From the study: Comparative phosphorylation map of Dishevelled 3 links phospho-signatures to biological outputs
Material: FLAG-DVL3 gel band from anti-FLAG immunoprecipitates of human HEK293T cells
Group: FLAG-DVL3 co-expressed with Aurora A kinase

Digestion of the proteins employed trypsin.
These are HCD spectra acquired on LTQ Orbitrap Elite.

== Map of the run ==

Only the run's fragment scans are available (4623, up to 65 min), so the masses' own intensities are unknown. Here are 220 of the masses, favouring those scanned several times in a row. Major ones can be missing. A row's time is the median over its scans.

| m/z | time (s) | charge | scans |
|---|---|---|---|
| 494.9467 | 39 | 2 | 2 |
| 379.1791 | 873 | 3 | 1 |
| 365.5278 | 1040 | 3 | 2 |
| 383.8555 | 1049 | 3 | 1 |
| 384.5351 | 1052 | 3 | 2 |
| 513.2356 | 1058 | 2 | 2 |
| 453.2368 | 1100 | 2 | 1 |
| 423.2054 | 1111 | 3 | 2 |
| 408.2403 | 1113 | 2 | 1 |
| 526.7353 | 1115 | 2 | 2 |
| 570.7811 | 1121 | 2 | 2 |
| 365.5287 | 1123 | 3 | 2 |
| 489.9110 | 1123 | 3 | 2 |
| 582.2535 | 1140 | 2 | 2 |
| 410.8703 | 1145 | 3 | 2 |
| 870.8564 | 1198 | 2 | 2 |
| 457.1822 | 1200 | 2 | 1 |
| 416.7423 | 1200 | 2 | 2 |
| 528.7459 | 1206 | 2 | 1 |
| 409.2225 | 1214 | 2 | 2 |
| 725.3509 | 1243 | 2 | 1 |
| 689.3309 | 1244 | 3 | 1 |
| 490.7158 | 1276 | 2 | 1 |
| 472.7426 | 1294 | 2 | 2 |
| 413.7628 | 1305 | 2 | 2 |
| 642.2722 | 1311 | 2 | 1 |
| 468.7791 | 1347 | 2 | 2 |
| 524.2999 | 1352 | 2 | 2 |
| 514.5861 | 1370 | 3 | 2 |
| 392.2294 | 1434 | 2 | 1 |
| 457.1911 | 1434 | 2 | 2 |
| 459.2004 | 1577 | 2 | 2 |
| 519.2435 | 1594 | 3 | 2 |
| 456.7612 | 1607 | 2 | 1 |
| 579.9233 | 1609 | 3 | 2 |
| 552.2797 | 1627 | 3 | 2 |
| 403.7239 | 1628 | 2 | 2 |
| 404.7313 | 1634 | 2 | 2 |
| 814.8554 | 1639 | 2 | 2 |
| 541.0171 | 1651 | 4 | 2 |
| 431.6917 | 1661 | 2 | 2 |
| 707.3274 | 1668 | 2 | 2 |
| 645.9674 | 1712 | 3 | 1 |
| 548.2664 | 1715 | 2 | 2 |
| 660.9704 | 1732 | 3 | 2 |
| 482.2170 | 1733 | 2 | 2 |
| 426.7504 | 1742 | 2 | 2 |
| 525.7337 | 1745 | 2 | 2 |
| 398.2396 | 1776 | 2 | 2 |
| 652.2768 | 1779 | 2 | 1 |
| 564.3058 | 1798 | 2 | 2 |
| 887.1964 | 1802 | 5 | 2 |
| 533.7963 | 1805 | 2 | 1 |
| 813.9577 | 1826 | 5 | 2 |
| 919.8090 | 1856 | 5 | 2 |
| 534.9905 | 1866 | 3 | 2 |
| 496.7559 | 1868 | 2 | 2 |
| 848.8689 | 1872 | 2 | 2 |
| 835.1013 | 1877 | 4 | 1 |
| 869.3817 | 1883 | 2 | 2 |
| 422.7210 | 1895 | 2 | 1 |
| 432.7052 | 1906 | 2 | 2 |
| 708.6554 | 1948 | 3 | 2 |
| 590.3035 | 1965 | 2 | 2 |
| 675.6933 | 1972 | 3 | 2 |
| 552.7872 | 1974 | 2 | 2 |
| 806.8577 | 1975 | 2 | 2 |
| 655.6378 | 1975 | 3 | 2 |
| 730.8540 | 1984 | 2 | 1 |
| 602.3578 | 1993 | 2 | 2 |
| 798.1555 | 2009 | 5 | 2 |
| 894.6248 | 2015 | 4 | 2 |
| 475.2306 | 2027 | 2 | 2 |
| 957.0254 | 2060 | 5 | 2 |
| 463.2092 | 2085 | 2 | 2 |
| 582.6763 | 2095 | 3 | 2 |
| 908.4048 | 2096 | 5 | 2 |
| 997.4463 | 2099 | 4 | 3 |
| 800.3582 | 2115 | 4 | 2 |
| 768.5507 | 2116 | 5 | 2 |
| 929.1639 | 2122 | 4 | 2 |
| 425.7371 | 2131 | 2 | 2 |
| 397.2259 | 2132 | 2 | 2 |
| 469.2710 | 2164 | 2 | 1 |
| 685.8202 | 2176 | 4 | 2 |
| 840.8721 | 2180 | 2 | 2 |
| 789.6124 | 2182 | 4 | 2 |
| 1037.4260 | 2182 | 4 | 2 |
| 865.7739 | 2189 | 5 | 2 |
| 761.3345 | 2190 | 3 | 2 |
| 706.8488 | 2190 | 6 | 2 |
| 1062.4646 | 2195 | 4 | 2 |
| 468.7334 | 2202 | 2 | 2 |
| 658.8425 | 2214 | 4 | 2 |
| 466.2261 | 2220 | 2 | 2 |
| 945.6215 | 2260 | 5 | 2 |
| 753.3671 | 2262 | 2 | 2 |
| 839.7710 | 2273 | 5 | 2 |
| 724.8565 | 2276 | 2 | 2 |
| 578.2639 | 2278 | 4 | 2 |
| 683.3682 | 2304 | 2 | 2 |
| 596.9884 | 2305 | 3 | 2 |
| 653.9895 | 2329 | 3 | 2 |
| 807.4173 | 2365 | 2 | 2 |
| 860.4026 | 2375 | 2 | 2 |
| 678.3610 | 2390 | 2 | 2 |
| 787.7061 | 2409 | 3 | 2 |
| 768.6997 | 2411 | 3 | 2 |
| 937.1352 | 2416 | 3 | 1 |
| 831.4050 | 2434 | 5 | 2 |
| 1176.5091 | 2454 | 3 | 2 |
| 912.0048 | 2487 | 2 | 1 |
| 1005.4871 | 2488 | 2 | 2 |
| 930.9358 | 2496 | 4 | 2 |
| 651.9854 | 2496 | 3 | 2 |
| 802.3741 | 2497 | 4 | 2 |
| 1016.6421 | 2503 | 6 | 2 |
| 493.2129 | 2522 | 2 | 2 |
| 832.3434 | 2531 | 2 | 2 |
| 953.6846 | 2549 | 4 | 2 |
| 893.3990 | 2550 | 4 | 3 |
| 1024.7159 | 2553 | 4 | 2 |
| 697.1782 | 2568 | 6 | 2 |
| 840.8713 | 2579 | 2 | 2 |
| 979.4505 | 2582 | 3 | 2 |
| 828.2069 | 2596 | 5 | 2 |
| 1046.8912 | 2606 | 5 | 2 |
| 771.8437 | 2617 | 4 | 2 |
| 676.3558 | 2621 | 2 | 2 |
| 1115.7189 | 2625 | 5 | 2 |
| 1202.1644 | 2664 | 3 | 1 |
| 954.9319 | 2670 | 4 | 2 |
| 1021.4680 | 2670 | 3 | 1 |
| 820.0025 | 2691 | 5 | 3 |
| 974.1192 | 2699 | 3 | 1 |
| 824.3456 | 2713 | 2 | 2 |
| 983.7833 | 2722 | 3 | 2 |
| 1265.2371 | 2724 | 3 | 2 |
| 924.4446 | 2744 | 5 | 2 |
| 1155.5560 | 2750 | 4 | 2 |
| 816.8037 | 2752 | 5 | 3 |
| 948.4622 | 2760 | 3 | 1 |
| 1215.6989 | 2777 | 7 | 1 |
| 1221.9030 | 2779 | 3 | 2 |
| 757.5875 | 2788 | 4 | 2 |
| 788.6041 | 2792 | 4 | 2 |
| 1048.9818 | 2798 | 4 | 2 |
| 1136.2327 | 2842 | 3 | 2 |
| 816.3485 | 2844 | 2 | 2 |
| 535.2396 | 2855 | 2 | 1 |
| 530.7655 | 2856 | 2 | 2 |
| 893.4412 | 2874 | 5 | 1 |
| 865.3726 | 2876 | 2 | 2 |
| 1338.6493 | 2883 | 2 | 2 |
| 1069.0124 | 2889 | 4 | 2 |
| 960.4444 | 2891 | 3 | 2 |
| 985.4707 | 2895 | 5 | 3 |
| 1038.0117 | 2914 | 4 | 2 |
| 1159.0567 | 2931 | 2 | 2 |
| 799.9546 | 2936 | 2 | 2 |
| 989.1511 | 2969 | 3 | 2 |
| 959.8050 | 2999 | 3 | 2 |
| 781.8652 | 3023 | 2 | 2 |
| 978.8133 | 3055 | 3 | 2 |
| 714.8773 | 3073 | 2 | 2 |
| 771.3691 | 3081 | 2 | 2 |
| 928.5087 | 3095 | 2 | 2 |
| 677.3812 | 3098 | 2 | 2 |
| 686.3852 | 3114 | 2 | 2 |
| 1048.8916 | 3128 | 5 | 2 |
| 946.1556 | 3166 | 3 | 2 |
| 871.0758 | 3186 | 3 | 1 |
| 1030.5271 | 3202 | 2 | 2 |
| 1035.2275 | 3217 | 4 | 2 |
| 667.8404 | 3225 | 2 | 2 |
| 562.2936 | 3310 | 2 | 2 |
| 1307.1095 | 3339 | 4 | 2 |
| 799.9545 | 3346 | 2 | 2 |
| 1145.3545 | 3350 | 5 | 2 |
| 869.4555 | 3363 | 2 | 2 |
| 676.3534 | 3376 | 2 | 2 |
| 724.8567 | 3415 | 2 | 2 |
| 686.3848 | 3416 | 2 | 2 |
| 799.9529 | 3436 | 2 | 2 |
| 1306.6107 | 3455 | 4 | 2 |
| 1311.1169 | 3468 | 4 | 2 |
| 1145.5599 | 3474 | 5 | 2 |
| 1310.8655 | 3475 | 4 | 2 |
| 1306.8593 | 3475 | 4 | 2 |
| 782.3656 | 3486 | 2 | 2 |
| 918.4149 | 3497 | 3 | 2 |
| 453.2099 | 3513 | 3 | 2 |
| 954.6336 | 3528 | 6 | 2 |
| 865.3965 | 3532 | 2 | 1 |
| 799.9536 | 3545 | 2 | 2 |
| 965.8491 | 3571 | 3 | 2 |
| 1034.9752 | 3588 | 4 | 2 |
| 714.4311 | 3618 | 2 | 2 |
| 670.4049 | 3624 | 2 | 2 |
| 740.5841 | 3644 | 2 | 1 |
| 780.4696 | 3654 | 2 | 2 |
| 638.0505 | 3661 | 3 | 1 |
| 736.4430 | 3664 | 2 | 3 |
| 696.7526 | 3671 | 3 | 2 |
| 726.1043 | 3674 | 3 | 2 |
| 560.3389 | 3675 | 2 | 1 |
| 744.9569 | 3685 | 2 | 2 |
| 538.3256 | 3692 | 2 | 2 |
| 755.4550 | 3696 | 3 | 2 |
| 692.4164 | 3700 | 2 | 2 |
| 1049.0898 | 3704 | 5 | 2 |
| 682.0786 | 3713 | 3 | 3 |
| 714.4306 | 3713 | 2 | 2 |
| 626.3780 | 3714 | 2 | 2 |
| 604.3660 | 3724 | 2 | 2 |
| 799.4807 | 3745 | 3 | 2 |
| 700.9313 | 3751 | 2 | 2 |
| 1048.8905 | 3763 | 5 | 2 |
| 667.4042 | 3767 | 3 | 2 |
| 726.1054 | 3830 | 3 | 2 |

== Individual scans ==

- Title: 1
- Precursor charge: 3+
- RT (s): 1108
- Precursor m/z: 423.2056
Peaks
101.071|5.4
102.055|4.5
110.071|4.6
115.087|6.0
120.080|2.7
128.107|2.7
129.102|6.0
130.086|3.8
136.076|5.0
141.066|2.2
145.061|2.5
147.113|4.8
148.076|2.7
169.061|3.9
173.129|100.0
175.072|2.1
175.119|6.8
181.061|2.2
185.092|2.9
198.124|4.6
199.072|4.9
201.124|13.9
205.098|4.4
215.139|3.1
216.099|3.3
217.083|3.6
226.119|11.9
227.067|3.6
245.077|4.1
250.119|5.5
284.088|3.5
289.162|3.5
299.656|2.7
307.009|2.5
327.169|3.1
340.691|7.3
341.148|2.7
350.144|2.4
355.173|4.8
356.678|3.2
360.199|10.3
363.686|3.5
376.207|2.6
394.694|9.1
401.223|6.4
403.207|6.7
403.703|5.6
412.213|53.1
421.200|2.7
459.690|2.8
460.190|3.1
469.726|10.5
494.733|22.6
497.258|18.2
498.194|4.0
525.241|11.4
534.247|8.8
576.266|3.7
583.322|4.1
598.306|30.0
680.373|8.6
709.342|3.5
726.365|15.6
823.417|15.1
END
Candidate sequences:
- SLEDPQTHANR (prob. 0.99)
Fragment annotation:
- a2, 173.129
- y7++, 412.213
- y5, 598.306
- y4, 497.258
- y6, 726.365
- y7, 823.417
- b2, 201.124
- int(PQ), 226.119
- y9-H2O++, 525.241
- y8++, 469.726
- y3, 360.199
- y9++, 534.247
- y1, 175.119
- y7-H2O++, 403.207
- y7-NH3++, 403.703
- Q immonium, 101.071
- y6-NH3++, 355.173
- H immonium, 110.071
- int(PQ-CO), 198.124
- E immonium, 102.055
- int(ED), 245.077
- int(ED-H2O), 227.067
- int(ED-CO), 217.083
- y6++, 363.686
- y2, 289.162
- y6-NH3, 709.342
- int(PQT), 327.169
- int(DPQ), 341.148
- y5++, 299.656

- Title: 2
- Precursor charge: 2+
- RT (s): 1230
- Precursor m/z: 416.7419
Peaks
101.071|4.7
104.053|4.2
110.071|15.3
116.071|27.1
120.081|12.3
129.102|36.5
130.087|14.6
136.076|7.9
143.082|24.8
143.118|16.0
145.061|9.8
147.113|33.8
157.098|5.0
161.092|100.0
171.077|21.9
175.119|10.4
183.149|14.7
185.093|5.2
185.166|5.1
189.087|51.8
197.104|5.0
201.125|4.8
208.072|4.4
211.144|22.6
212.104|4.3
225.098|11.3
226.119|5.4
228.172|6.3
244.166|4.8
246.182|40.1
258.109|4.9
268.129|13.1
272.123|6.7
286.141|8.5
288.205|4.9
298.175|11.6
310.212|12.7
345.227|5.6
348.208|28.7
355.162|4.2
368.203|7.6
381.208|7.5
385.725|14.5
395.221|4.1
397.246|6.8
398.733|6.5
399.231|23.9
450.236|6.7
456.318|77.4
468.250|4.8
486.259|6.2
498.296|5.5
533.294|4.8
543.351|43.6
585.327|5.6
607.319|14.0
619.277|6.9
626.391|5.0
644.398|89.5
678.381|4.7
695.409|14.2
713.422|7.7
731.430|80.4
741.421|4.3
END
Candidate sequences:
- TSTSPIVK (prob. 0.99)
Fragment annotation:
- a2, 161.092
- y6, 644.398
- y7, 731.430
- y4, 456.318
- b2, 189.087
- y5, 543.351
- y2, 246.182
- y1-H2O, 129.102
- y1, 147.113
- int(PI), 211.144
- b2-H2O, 171.077
- int(PI-CO), 183.149
- y1-NH3, 130.087
- int(TSP-H2O), 268.129
- int(PIV), 310.212
- int(SPI), 298.175
- int(TSP), 286.141
- y7-H2O, 713.422
- int(SPIV), 397.246
- b3-H2O, 272.123
- y2-H2O, 228.172
- int(SP), 185.093
- y6-H2O, 626.391
- int(SP-CO), 157.098

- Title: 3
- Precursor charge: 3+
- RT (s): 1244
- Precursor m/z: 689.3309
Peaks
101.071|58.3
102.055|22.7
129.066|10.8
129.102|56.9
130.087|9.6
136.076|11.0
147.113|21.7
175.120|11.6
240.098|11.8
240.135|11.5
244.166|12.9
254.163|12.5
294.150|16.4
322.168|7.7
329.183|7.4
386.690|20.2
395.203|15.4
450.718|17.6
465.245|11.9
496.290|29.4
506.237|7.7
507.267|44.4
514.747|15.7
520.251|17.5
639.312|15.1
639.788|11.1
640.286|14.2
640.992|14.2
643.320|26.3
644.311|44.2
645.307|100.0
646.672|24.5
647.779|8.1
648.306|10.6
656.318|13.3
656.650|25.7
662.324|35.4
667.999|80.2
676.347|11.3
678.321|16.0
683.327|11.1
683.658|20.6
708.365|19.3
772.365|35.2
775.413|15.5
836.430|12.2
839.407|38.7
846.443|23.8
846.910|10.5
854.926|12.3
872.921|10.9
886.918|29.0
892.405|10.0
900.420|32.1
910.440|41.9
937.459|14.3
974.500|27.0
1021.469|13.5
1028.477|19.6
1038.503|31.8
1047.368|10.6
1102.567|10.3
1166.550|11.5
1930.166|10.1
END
Candidate sequences:
- RPLEM(+15.99)EQQQAYRPEM(+15.99)K (prob. 0.99)
Fragment annotation:
- p-CH4SO+++, 667.999
- Q immonium, 101.071
- y1-H2O, 129.102
- y7, 910.440
- y6, 839.407
- b6, 772.365
- b7, 900.420
- y8, 1038.503
- b4, 496.290
- b14++, 886.918
- y8-CH4SO, 974.500
- b5, 643.320
- y7-CH4SO, 846.443
- E immonium, 102.055
- y1, 147.113
- p-NH3+++, 683.658
- b6++, 386.690
- b8, 1028.477
- b6-CH4SO, 708.365
- b7++, 450.718
- y4, 520.251
- y2, 294.150
- b8++, 514.747
- y6-CH4SO, 775.413
- y10-NH3++, 639.312
- y8-NH3, 1021.469
- b2, 254.163
- b7-CH4SO, 836.430
- b3-H2O++, 175.120
- b4-NH3++, 240.135
- y9, 1166.550
- y5, 676.347
- p-H2O+++, 683.327
- Y immonium, 136.076
- y9-CH4SO, 1102.567
- y1-NH3, 130.087
- b5++, 322.168
- b8-NH3++, 506.237

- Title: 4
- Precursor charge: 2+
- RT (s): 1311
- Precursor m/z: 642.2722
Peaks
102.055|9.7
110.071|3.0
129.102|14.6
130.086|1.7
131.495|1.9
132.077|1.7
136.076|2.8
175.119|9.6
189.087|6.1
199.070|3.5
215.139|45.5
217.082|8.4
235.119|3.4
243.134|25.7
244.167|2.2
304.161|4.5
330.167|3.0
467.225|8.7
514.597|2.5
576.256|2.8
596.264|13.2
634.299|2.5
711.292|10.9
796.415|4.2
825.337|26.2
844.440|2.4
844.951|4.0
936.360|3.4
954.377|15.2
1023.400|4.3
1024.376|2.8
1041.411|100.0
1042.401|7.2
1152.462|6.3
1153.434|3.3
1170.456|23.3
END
Candidate sequences:
- LESENDEYER (prob. 0.99)
Fragment annotation:
- y8, 1041.411
- a2, 215.139
- y6, 825.337
- b2, 243.134
- y9, 1170.456
- y7, 954.377
- y4, 596.264
- y5, 711.292
- E immonium, 102.055
- y1, 175.119
- y3, 467.225
- int(ES), 217.082
- int(ES-CO), 189.087
- y2, 304.161
- y8-H2O, 1023.400
- int(ES-H2O), 199.070
- y7-H2O, 936.360
- y9-NH3, 1153.434
- b3, 330.167
- Y immonium, 136.076
- y8-NH3, 1024.376

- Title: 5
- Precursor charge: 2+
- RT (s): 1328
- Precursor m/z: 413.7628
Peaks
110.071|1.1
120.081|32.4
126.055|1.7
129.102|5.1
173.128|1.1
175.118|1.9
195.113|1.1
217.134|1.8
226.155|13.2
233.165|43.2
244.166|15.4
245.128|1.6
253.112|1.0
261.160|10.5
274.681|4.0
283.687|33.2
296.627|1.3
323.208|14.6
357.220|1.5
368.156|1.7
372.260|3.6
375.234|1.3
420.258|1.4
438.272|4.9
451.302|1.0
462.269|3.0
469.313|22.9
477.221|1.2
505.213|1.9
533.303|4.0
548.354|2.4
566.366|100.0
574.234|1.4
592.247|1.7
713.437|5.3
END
Candidate sequences:
- IFPPKPK (prob. 0.99)
Fragment annotation:
- y5, 566.366
- a2, 233.165
- y5++, 283.687
- F immonium, 120.081
- y4, 469.313
- y2, 244.166
- int(PPK), 323.208
- y2-H2O, 226.155
- b2, 261.160
- y6, 713.437
- y1-H2O, 129.102
- y3, 372.260
- int(FP-CO), 217.134
- int(FP), 245.128
- y6++, 357.220
- int(PPKP), 420.258
- int(PP), 195.113
- y4-H2O, 451.302

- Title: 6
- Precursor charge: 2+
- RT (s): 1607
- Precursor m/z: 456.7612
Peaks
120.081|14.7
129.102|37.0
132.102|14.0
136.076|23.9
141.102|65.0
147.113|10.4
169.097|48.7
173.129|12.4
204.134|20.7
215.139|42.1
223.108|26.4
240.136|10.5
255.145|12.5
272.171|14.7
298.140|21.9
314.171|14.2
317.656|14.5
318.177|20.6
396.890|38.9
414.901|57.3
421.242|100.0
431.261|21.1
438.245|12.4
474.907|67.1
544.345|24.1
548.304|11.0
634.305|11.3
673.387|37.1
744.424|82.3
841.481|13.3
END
Candidate sequences:
- APAEILNGK (prob. 0.99)
Fragment annotation:
- y8++, 421.242
- y7, 744.424
- a2, 141.102
- b2, 169.097
- y6, 673.387
- y1-H2O, 129.102
- y5, 544.345
- int(PAE), 298.140
- y4, 431.261
- y2, 204.134
- y3, 318.177
- int(AEI), 314.171
- y8, 841.481
- b3, 240.136
- y1, 147.113

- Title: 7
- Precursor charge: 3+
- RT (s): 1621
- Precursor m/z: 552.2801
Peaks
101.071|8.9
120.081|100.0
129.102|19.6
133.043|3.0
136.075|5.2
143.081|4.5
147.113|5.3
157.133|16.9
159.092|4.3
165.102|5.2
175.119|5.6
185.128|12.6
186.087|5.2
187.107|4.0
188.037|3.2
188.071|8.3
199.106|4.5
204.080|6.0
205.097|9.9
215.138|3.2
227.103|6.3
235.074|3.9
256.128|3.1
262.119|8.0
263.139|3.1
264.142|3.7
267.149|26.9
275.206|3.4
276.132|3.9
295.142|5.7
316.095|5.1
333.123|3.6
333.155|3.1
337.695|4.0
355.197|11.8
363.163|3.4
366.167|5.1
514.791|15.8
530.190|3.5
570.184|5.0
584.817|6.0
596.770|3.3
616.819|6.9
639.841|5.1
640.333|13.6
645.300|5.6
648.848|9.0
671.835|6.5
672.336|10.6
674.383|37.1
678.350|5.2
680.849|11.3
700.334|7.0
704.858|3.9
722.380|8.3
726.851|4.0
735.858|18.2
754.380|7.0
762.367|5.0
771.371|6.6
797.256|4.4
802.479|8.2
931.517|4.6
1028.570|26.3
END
Candidate sequences:
- FFQGM(+15.99)PEKPTTTVR (prob. 0.99)
Fragment annotation:
- F immonium, 120.081
- y6, 674.383
- a2, 267.149
- y9, 1028.570
- y9++, 514.791
- int(PEK), 355.197
- y12++, 680.849
- y12-NH3++, 672.336
- y12-CH4SO++, 648.848
- Q immonium, 101.071
- y13-CH4SO++, 722.380
- y7, 802.479
- y13++, 754.380
- y11++, 616.819
- int(PE), 227.103
- y11-CH4SO++, 584.817
- b2, 295.142
- y1, 175.119
- int(QG), 186.087
- y8, 931.517
- int(PT), 199.106
- y6++, 337.695
- int(FQ), 276.132
- int(QGM(+15.99)), 333.123
- int(FQG), 333.155

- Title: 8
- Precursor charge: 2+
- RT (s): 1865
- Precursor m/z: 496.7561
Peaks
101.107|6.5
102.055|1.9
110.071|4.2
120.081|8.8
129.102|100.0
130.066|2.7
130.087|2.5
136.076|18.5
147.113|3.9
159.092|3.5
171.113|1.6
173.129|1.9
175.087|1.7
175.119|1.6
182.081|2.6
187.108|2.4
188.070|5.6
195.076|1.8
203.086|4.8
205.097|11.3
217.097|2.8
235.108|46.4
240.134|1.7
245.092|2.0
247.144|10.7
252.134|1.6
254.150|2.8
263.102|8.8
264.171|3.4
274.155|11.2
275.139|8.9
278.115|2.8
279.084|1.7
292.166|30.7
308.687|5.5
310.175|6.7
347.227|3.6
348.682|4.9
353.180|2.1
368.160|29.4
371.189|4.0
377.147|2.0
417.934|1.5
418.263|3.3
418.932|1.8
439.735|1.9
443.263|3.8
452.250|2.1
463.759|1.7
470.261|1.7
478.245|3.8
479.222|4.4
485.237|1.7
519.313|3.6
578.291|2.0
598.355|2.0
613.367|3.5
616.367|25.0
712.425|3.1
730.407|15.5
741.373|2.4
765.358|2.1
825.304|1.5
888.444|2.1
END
Candidate sequences:
- DFNPTATVK (prob. 0.99)
Fragment annotation:
- y1-H2O, 129.102
- a2, 235.108
- y6, 616.367
- y7, 730.407
- F immonium, 120.081
- b2, 263.102
- K immonium, 101.107
- y6++, 308.687
- y1, 147.113
- y3, 347.227
- y5, 519.313
- y4, 418.263
- y1-NH3, 130.087
- b2-H2O, 245.092
- b3, 377.147
- y6-H2O, 598.355
- int(PTATV), 470.261

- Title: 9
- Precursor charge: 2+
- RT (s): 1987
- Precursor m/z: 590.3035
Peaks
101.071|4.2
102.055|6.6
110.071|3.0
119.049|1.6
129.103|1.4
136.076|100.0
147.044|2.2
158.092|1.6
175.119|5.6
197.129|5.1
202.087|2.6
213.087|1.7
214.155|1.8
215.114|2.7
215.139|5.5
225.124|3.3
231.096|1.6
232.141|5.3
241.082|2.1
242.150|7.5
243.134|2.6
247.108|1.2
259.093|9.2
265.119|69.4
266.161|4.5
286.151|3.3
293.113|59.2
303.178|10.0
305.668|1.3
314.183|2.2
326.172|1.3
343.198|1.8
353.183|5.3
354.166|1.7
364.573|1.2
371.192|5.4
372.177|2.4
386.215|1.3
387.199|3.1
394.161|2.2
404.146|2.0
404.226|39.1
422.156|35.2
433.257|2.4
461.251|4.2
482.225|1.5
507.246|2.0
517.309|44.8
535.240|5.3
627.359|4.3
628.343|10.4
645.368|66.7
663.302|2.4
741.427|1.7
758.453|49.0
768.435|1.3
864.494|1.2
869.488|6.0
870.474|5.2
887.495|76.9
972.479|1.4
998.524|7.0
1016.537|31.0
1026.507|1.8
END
Candidate sequences:
- YEELQITAGR (prob. 0.99)
Fragment annotation:
- Y immonium, 136.076
- y8, 887.495
- a2, 265.119
- y6, 645.368
- b2, 293.113
- y7, 758.453
- y5, 517.309
- y4, 404.226
- b3, 422.156
- y9, 1016.537
- y6-NH3, 628.343
- y3, 303.178
- int(EE), 259.093
- int(LQ), 242.150
- y9-H2O, 998.524
- E immonium, 102.055
- y8-H2O, 869.488
- y1, 175.119
- int(IT), 215.139
- int(ELQ), 371.192
- int(ELQ-H2O), 353.183
- b4, 535.240
- y2, 232.141
- y8-NH3, 870.474
- int(IT-H2O), 197.129
- y6-H2O, 627.359
- Q immonium, 101.071
- y3-NH3, 286.151
- int(EL-H2O), 225.124
- y4-NH3, 387.199
- y2-NH3, 215.114
- int(EL), 243.134
- b5, 663.302
- int(EEL), 372.177
- a3, 394.161
- y6-H2O++, 314.183
- int(EE-H2O), 241.082
- a4, 507.246
- b3-H2O, 404.146
- int(QIT), 343.198
- int(LQ-CO), 214.155
- y7-NH3, 741.427
- int(EEL-H2O), 354.166
- int(EE-CO), 231.096
- y1-NH3, 158.092
- y4-H2O, 386.215

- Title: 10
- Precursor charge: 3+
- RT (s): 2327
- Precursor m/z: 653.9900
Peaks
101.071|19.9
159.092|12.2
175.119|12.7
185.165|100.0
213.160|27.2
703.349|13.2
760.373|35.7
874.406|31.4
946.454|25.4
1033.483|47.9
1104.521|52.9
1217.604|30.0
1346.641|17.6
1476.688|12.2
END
Candidate sequences:
- LVGSQEELASWGHEYVR (prob. 0.99)
Fragment annotation:
- a2, 185.165
- y9, 1104.521
- y8, 1033.483
- y6, 760.373
- y15++, 874.406
- y10, 1217.604
- b2, 213.160
- y7, 946.454
- Q immonium, 101.071
- y11, 1346.641
- y5, 703.349
- y1, 175.119
- W immonium, 159.092

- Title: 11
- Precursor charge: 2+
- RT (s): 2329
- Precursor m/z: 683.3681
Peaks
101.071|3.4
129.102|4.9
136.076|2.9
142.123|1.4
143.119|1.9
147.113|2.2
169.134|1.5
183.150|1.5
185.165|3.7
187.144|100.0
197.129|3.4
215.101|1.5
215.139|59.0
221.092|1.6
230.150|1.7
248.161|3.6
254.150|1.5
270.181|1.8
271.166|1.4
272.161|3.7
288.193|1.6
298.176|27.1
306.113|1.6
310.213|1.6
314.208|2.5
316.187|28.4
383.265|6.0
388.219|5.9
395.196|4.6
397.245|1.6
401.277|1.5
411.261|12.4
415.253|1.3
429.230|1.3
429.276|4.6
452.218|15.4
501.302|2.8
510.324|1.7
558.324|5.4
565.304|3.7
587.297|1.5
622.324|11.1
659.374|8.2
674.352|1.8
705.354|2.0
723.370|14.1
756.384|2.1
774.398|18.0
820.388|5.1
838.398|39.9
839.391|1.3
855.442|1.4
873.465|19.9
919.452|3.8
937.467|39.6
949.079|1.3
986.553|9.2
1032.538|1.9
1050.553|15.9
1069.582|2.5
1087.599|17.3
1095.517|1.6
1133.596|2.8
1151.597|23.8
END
Candidate sequences:
- TLTIVDTGIGM(+15.99)TK (prob. 0.50)
- TLTLVDTGIGM(+15.99)TK (prob. 0.50)
Fragment annotation (top candidate):
- a2, 187.144
- b2, 215.139
- y8, 838.398
- y9, 937.467
- b3, 316.187
- b3-H2O, 298.176
- y11, 1151.597
- y9-CH4SO, 873.465
- y8-CH4SO, 774.398
- y11-CH4SO, 1087.599
- y10, 1050.553
- y4, 452.218
- y7, 723.370
- b4-H2O, 411.261
- y6, 622.324
- y10-CH4SO, 986.553
- y7-CH4SO, 659.374
- y4-CH4SO, 388.219
- y6-CH4SO, 558.324
- y8-H2O, 820.388
- y1-H2O, 129.102
- b4, 429.276
- y3, 395.196
- y9-H2O, 919.452
- y5, 565.304
- int(TGI), 272.161
- y2, 248.161
- b2-H2O, 197.129
- y11-H2O, 1133.596
- y5-CH4SO, 501.302
- int(TIV), 314.208
- y1, 147.113
- y7-H2O, 705.354
- y10-H2O, 1032.538
- y2-H2O, 230.150
- b5-H2O, 510.324
- int(GM(+15.99)T), 306.113
- a3, 288.193
- int(VD), 215.101
- a4, 401.277
- int(TGI-H2O), 254.150

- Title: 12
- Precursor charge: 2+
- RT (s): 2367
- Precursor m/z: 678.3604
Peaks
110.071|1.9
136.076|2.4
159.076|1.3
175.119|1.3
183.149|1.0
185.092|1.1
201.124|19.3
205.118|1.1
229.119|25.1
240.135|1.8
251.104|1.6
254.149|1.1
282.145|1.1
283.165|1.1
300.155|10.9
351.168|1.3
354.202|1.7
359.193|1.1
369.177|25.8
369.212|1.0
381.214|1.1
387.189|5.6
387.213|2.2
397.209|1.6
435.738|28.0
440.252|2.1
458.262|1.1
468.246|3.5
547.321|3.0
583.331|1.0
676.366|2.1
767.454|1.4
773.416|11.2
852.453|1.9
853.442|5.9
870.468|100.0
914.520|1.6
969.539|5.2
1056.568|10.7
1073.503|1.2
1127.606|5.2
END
Candidate sequences:
- DLASVPPELTASR (prob. 0.99)
Fragment annotation:
- y8, 870.468
- y8++, 435.738
- b4-H2O, 369.177
- b2, 229.119
- a2, 201.124
- y7, 773.416
- b3, 300.155
- y10, 1056.568
- y8-NH3, 853.442
- b4, 387.189
- y11, 1127.606
- y9, 969.539
- b5-H2O, 468.246
- y5, 547.321
- y7++, 387.213
- y6, 676.366
- y8-H2O, 852.453
- int(AS), 159.076
- y1, 175.119
- a4, 359.193
- int(SVPP), 381.214
- b3-H2O, 282.145

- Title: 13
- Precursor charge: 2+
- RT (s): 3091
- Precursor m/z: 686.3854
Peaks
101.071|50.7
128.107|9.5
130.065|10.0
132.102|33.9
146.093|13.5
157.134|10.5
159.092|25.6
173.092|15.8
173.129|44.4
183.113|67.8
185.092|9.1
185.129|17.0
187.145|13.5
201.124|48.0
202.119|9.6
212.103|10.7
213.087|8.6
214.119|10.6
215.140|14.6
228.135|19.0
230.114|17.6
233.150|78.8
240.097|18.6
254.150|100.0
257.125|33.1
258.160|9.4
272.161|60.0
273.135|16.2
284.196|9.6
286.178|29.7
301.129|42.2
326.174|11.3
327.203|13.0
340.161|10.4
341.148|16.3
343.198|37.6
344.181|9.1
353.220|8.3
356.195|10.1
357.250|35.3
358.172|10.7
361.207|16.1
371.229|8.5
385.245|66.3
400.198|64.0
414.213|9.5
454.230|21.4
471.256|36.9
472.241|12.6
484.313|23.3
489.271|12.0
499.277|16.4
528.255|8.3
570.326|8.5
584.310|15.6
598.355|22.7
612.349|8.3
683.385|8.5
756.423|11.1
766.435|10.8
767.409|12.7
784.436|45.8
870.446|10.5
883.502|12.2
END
Candidate sequences:
- VTALVNWVQQTL (prob. 0.99)
Fragment annotation:
- b3-H2O, 254.150
- y2, 233.150
- b2-H2O, 183.113
- b4, 385.245
- int(VNW), 400.198
- b3, 272.161
- Q immonium, 101.071
- b2, 201.124
- b7, 784.436
- a2, 173.129
- int(NW), 301.129
- y3-H2O, 343.198
- y4-H2O, 471.256
- a4, 357.250
- y1, 132.102
- int(QQ), 257.125
- int(TAL), 286.178
- W immonium, 159.092
- b5, 484.313
- b6, 598.355
- int(VQ), 228.135
- int(QT), 230.114
- int(AL), 185.129
- int(NW-CO), 273.135
- y3, 361.207
- int(TA), 173.092
- y2-H2O, 215.140
- int(LVN), 327.203
- b7-NH3, 767.409
- y4-NH3, 472.241
- b8, 883.502
- y4, 489.271
- int(QT-H2O), 212.103
- int(QQT), 358.172
- int(VN), 214.119
- y7-H2O, 870.446
- int(AL-CO), 157.134
- int(QQT-H2O), 340.161
- int(VQQ), 356.195
- int(QT-CO), 202.119
- int(ALV), 284.196
- int(WVQ), 414.213
- y3-NH3, 344.181
- y5-H2O, 570.326
- int(NWVQ), 528.255

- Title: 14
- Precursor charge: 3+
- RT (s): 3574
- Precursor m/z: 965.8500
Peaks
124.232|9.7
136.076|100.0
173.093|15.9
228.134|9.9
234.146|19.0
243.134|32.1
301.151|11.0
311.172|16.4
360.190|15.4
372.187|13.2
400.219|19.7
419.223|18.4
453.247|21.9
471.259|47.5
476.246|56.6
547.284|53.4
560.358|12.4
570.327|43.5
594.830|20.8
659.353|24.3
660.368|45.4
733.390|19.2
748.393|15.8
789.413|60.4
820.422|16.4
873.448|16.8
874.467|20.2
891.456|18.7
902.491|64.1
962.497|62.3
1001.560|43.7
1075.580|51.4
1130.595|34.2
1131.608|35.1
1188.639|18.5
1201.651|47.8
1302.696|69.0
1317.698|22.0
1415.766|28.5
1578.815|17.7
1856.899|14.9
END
Candidate sequences:
- VGATAAVYSAAILEYLTAEVLELAGNASK (prob. 0.99)
Fragment annotation:
- Y immonium, 136.076
- y13, 1302.696
- y9, 902.491
- b11, 962.497
- y8, 789.413
- y5, 476.246
- y6, 547.284
- b12, 1075.580
- y12, 1201.651
- b6, 471.259
- y7, 660.368
- y10, 1001.560
- b7, 570.327
- y11 M+1, 1131.608
- y11, 1130.595
- int(LE), 243.134
- y14, 1415.766
- b14, 1317.698
- b6-H2O, 453.247
- b5, 400.219
- b8, 733.390
- y2, 234.146
- b10, 891.456
- b13, 1188.639
- y4, 419.223
- y15, 1578.815
- b10-H2O, 873.448
- b9, 820.422
- b4-H2O, 311.172
- int(AT), 173.093
- int(GATA), 301.151
- b3, 228.134

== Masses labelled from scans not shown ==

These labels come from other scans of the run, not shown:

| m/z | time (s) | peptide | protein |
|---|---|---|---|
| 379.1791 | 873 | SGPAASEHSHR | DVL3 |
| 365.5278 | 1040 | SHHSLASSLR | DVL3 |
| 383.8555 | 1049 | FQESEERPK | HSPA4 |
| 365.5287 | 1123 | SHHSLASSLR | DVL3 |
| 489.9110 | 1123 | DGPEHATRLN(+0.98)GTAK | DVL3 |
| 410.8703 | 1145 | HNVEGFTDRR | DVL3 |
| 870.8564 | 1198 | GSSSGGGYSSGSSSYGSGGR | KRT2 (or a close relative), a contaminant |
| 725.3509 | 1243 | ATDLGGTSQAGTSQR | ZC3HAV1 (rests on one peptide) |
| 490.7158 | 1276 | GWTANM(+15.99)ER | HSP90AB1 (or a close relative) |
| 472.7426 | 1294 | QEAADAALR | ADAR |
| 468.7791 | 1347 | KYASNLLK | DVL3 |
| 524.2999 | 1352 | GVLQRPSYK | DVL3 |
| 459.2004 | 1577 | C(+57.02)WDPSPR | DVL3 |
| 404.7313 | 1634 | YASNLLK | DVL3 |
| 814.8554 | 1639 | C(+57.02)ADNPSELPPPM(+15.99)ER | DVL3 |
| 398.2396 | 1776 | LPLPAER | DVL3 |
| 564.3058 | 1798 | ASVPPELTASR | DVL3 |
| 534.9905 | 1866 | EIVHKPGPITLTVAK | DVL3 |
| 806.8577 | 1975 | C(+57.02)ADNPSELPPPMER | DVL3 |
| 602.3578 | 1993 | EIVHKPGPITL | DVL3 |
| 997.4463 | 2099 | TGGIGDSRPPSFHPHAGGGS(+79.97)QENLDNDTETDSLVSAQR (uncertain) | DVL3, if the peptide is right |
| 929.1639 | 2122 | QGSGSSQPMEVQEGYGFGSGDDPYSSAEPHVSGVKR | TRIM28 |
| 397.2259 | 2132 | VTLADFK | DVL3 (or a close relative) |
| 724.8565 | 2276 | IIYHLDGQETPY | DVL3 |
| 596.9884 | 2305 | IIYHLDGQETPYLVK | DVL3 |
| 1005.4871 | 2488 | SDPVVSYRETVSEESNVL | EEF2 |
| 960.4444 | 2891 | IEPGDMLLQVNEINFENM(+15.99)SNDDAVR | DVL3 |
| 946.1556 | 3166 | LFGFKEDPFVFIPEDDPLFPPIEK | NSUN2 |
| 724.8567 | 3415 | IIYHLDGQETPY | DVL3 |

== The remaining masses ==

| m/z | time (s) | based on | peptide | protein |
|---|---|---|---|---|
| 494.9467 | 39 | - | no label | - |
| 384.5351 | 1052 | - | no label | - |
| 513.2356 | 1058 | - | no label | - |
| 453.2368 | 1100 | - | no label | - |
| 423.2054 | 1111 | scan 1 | SLEDPQTHANR | HSP90AA1 |
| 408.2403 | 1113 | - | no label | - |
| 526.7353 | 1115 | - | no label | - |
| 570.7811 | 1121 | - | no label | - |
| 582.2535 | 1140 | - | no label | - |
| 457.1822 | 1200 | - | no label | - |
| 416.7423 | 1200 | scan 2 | TSTSPIVK | - |
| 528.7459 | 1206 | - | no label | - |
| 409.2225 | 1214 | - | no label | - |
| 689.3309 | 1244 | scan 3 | RPLEM(+15.99)EQQQAYRPEM(+15.99)K | HNRNPUL1 |
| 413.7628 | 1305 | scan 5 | IFPPKPK | - |
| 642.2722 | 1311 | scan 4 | LESENDEYER | PRPF6 |
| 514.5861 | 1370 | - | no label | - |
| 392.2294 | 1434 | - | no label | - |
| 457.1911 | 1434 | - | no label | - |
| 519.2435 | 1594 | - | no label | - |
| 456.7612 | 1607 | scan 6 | APAEILNGK | MTHFD1 |
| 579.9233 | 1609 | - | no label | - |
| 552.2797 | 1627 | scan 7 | FFQGM(+15.99)PEKPTTTVR | MSH2 |
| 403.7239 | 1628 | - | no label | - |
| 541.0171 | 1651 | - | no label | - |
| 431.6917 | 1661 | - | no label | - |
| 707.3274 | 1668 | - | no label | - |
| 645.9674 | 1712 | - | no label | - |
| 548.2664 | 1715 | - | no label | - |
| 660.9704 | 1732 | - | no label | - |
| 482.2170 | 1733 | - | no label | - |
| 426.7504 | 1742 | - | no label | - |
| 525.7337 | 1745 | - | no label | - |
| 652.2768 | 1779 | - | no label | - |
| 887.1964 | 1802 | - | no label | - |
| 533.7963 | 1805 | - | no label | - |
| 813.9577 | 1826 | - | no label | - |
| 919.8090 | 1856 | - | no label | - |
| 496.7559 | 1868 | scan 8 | DFNPTATVK | HK1 |
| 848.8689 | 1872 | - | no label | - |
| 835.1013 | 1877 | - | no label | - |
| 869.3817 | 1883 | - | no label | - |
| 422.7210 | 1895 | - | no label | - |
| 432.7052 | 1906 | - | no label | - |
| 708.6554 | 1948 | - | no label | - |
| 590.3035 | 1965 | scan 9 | YEELQITAGR | KRT1 (or a close relative), a contaminant |
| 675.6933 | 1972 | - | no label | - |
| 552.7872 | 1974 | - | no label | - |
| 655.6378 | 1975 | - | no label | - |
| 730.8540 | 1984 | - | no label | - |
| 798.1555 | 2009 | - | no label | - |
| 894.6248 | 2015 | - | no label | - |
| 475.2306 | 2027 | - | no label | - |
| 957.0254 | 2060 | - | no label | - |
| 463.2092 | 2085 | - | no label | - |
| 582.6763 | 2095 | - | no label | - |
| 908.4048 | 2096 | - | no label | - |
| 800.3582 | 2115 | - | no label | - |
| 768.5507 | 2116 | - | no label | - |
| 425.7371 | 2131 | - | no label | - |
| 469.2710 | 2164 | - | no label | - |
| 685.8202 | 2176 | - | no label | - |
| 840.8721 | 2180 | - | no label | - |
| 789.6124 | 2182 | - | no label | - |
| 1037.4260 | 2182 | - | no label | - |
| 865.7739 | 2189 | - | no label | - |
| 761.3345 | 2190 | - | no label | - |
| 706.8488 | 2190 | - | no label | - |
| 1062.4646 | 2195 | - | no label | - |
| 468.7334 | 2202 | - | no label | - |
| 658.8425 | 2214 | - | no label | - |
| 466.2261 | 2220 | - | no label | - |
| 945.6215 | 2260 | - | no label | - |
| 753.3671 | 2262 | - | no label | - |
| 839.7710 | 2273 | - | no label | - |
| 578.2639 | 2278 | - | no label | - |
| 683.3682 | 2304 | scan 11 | TLTIVDTGIGM(+15.99)TK (I or L uncertain) | HSP90AB1 (or a close relative) |
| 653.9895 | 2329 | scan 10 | LVGSQEELASWGHEYVR | PSMD2 |
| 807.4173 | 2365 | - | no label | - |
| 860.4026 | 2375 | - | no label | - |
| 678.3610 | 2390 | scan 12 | DLASVPPELTASR | DVL3 |
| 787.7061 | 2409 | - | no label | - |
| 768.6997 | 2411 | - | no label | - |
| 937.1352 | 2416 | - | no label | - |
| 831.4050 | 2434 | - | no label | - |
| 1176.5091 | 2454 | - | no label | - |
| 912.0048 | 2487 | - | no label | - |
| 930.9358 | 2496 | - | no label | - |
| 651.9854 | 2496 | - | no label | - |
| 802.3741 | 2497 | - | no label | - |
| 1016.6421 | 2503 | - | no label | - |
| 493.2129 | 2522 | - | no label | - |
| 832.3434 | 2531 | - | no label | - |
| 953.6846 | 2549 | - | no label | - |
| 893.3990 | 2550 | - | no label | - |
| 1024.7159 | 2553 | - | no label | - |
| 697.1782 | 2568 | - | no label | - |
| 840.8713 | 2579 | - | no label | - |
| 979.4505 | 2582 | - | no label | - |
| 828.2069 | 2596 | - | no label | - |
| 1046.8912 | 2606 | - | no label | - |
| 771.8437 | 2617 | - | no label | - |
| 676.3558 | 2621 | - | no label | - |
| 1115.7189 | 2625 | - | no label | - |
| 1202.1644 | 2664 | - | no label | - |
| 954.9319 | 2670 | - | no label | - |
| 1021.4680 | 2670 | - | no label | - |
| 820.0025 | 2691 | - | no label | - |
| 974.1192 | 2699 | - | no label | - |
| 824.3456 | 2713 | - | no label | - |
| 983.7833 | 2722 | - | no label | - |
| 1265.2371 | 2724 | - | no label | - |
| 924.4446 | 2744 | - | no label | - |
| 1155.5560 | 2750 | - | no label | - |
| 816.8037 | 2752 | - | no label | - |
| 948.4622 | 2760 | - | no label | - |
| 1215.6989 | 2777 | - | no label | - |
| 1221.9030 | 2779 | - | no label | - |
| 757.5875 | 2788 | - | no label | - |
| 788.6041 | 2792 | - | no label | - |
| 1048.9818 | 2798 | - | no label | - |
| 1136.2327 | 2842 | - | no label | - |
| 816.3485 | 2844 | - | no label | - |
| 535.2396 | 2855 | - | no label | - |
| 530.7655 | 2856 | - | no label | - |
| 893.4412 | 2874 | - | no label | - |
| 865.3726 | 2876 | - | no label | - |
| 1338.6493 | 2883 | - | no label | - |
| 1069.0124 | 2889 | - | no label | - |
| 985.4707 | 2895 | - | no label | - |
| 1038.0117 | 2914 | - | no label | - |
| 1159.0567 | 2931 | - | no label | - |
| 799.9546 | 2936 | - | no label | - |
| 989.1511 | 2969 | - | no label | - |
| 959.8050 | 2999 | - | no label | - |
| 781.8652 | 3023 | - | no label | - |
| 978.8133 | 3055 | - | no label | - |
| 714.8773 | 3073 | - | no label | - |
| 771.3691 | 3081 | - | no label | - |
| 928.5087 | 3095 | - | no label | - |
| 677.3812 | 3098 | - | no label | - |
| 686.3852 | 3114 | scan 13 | VTALVNWVQQTL | Chymotrypsinogen A (P00766) of Bos taurus, a contaminant |
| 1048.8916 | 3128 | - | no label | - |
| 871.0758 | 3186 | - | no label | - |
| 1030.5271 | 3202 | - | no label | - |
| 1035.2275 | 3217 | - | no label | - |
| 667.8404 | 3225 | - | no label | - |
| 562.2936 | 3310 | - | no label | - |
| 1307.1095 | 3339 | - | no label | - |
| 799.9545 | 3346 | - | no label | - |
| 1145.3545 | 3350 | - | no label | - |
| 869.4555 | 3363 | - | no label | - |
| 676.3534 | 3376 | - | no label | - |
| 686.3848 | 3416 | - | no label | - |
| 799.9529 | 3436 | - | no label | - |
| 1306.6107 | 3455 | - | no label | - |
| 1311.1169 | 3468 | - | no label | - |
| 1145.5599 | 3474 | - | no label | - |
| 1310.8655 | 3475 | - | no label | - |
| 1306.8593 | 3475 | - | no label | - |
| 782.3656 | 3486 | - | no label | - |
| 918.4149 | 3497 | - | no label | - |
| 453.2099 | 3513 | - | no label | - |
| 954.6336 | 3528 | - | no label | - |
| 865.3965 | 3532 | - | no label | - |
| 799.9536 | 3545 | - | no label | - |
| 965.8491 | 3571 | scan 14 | VGATAAVYSAAILEYLTAEVLELAGNASK | H2AZ1 (or a close relative) |
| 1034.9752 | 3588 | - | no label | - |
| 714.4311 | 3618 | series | probably an ethoxylated polymer, one of a series 44.026 Da apart in neutral mass | - |
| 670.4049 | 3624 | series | probably an ethoxylated polymer, one of a series 44.026 Da apart in neutral mass | - |
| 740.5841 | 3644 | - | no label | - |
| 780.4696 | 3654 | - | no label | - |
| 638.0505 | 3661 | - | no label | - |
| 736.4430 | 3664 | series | probably an ethoxylated polymer, one of a series 44.026 Da apart in neutral mass | - |
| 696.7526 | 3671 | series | probably an ethoxylated polymer, one of a series 44.026 Da apart in neutral mass | - |
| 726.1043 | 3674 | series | probably an ethoxylated polymer, one of a series 44.026 Da apart in neutral mass | - |
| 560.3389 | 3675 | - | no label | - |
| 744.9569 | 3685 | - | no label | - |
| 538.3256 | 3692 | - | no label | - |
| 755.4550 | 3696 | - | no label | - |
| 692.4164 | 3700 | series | probably an ethoxylated polymer, one of a series 44.026 Da apart in neutral mass | - |
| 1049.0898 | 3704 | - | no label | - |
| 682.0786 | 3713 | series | probably an ethoxylated polymer, one of a series 44.026 Da apart in neutral mass | - |
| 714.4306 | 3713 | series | probably an ethoxylated polymer, one of a series 44.026 Da apart in neutral mass | - |
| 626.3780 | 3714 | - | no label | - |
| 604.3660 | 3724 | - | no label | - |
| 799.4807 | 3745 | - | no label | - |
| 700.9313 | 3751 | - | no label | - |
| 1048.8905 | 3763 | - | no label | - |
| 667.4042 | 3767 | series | probably an ethoxylated polymer, one of a series 44.026 Da apart in neutral mass | - |
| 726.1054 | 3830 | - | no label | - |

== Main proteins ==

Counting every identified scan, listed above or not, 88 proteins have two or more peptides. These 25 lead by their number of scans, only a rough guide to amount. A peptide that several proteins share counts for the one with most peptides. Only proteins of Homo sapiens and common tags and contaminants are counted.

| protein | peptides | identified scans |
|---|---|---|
| Segment polarity protein dishevelled homolog DVL-3 (DVL3, Q92997) | 61 | 113 |
| Heat shock protein HSP 90-beta (HSP90AB1, P08238) | 47 | 51 |
| Keratin, type II cytoskeletal 1 (KRT1, P04264), a common contaminant | 42 | 42 |
| Heterogeneous nuclear ribonucleoprotein U-like protein 1 (HNRNPUL1, Q9BUJ2) | 33 | 39 |
| C-1-tetrahydrofolate synthase, cytoplasmic (MTHFD1, P11586) | 30 | 31 |
| Chymotrypsinogen A (P00766, Bos taurus), a common contaminant | 27 | 30 |
| Keratin, type I cytoskeletal 10 (KRT10, P13645), a common contaminant | 26 | 28 |
| N-alpha-acetyltransferase 15, NatA auxiliary subunit (NAA15, Q9BXJ9) | 25 | 27 |
| Keratin, type II cytoskeletal 2 epidermal (KRT2, P35908), a common contaminant | 22 | 23 |
| Transcription intermediary factor 1-beta (TRIM28, Q13263) | 19 | 23 |
| Elongation factor 2 (EEF2, P13639) | 20 | 22 |
| Pre-mRNA-processing factor 6 (PRPF6, O94906) | 20 | 20 |
| DNA replication licensing factor MCM5 (MCM5, P33992) | 19 | 20 |
| Heat shock protein HSP 90-alpha (HSP90AA1, P07900) | 18 | 20 |
| Keratin, type I cytoskeletal 9 (KRT9, P35527), a common contaminant | 17 | 18 |
| RNA cytosine C(5)-methyltransferase NSUN2 (NSUN2, Q08J23) | 17 | 18 |
| Segment polarity protein dishevelled homolog DVL-2 (DVL2, O14641) | 15 | 18 |
| DNA replication licensing factor MCM3 (MCM3, P25205) | 16 | 16 |
| RNA-binding protein EWS (EWSR1, Q01844) | 12 | 16 |
| AP-2 complex subunit alpha-2 (AP2A2, O94973) | 15 | 15 |
| Double-stranded RNA-specific adenosine deaminase (ADAR, P55265) | 14 | 15 |
| Nucleolar RNA helicase 2 (DDX21, Q9NR30) | 13 | 13 |
| X-ray repair cross-complementing protein 5 (XRCC5, P13010) | 12 | 12 |
| Staphylococcal nuclease domain-containing protein 1 (SND1, Q7KZF4) | 12 | 12 |
| DnaJ homolog subfamily C member 10 (DNAJC10, Q8IXB1) | 11 | 11 |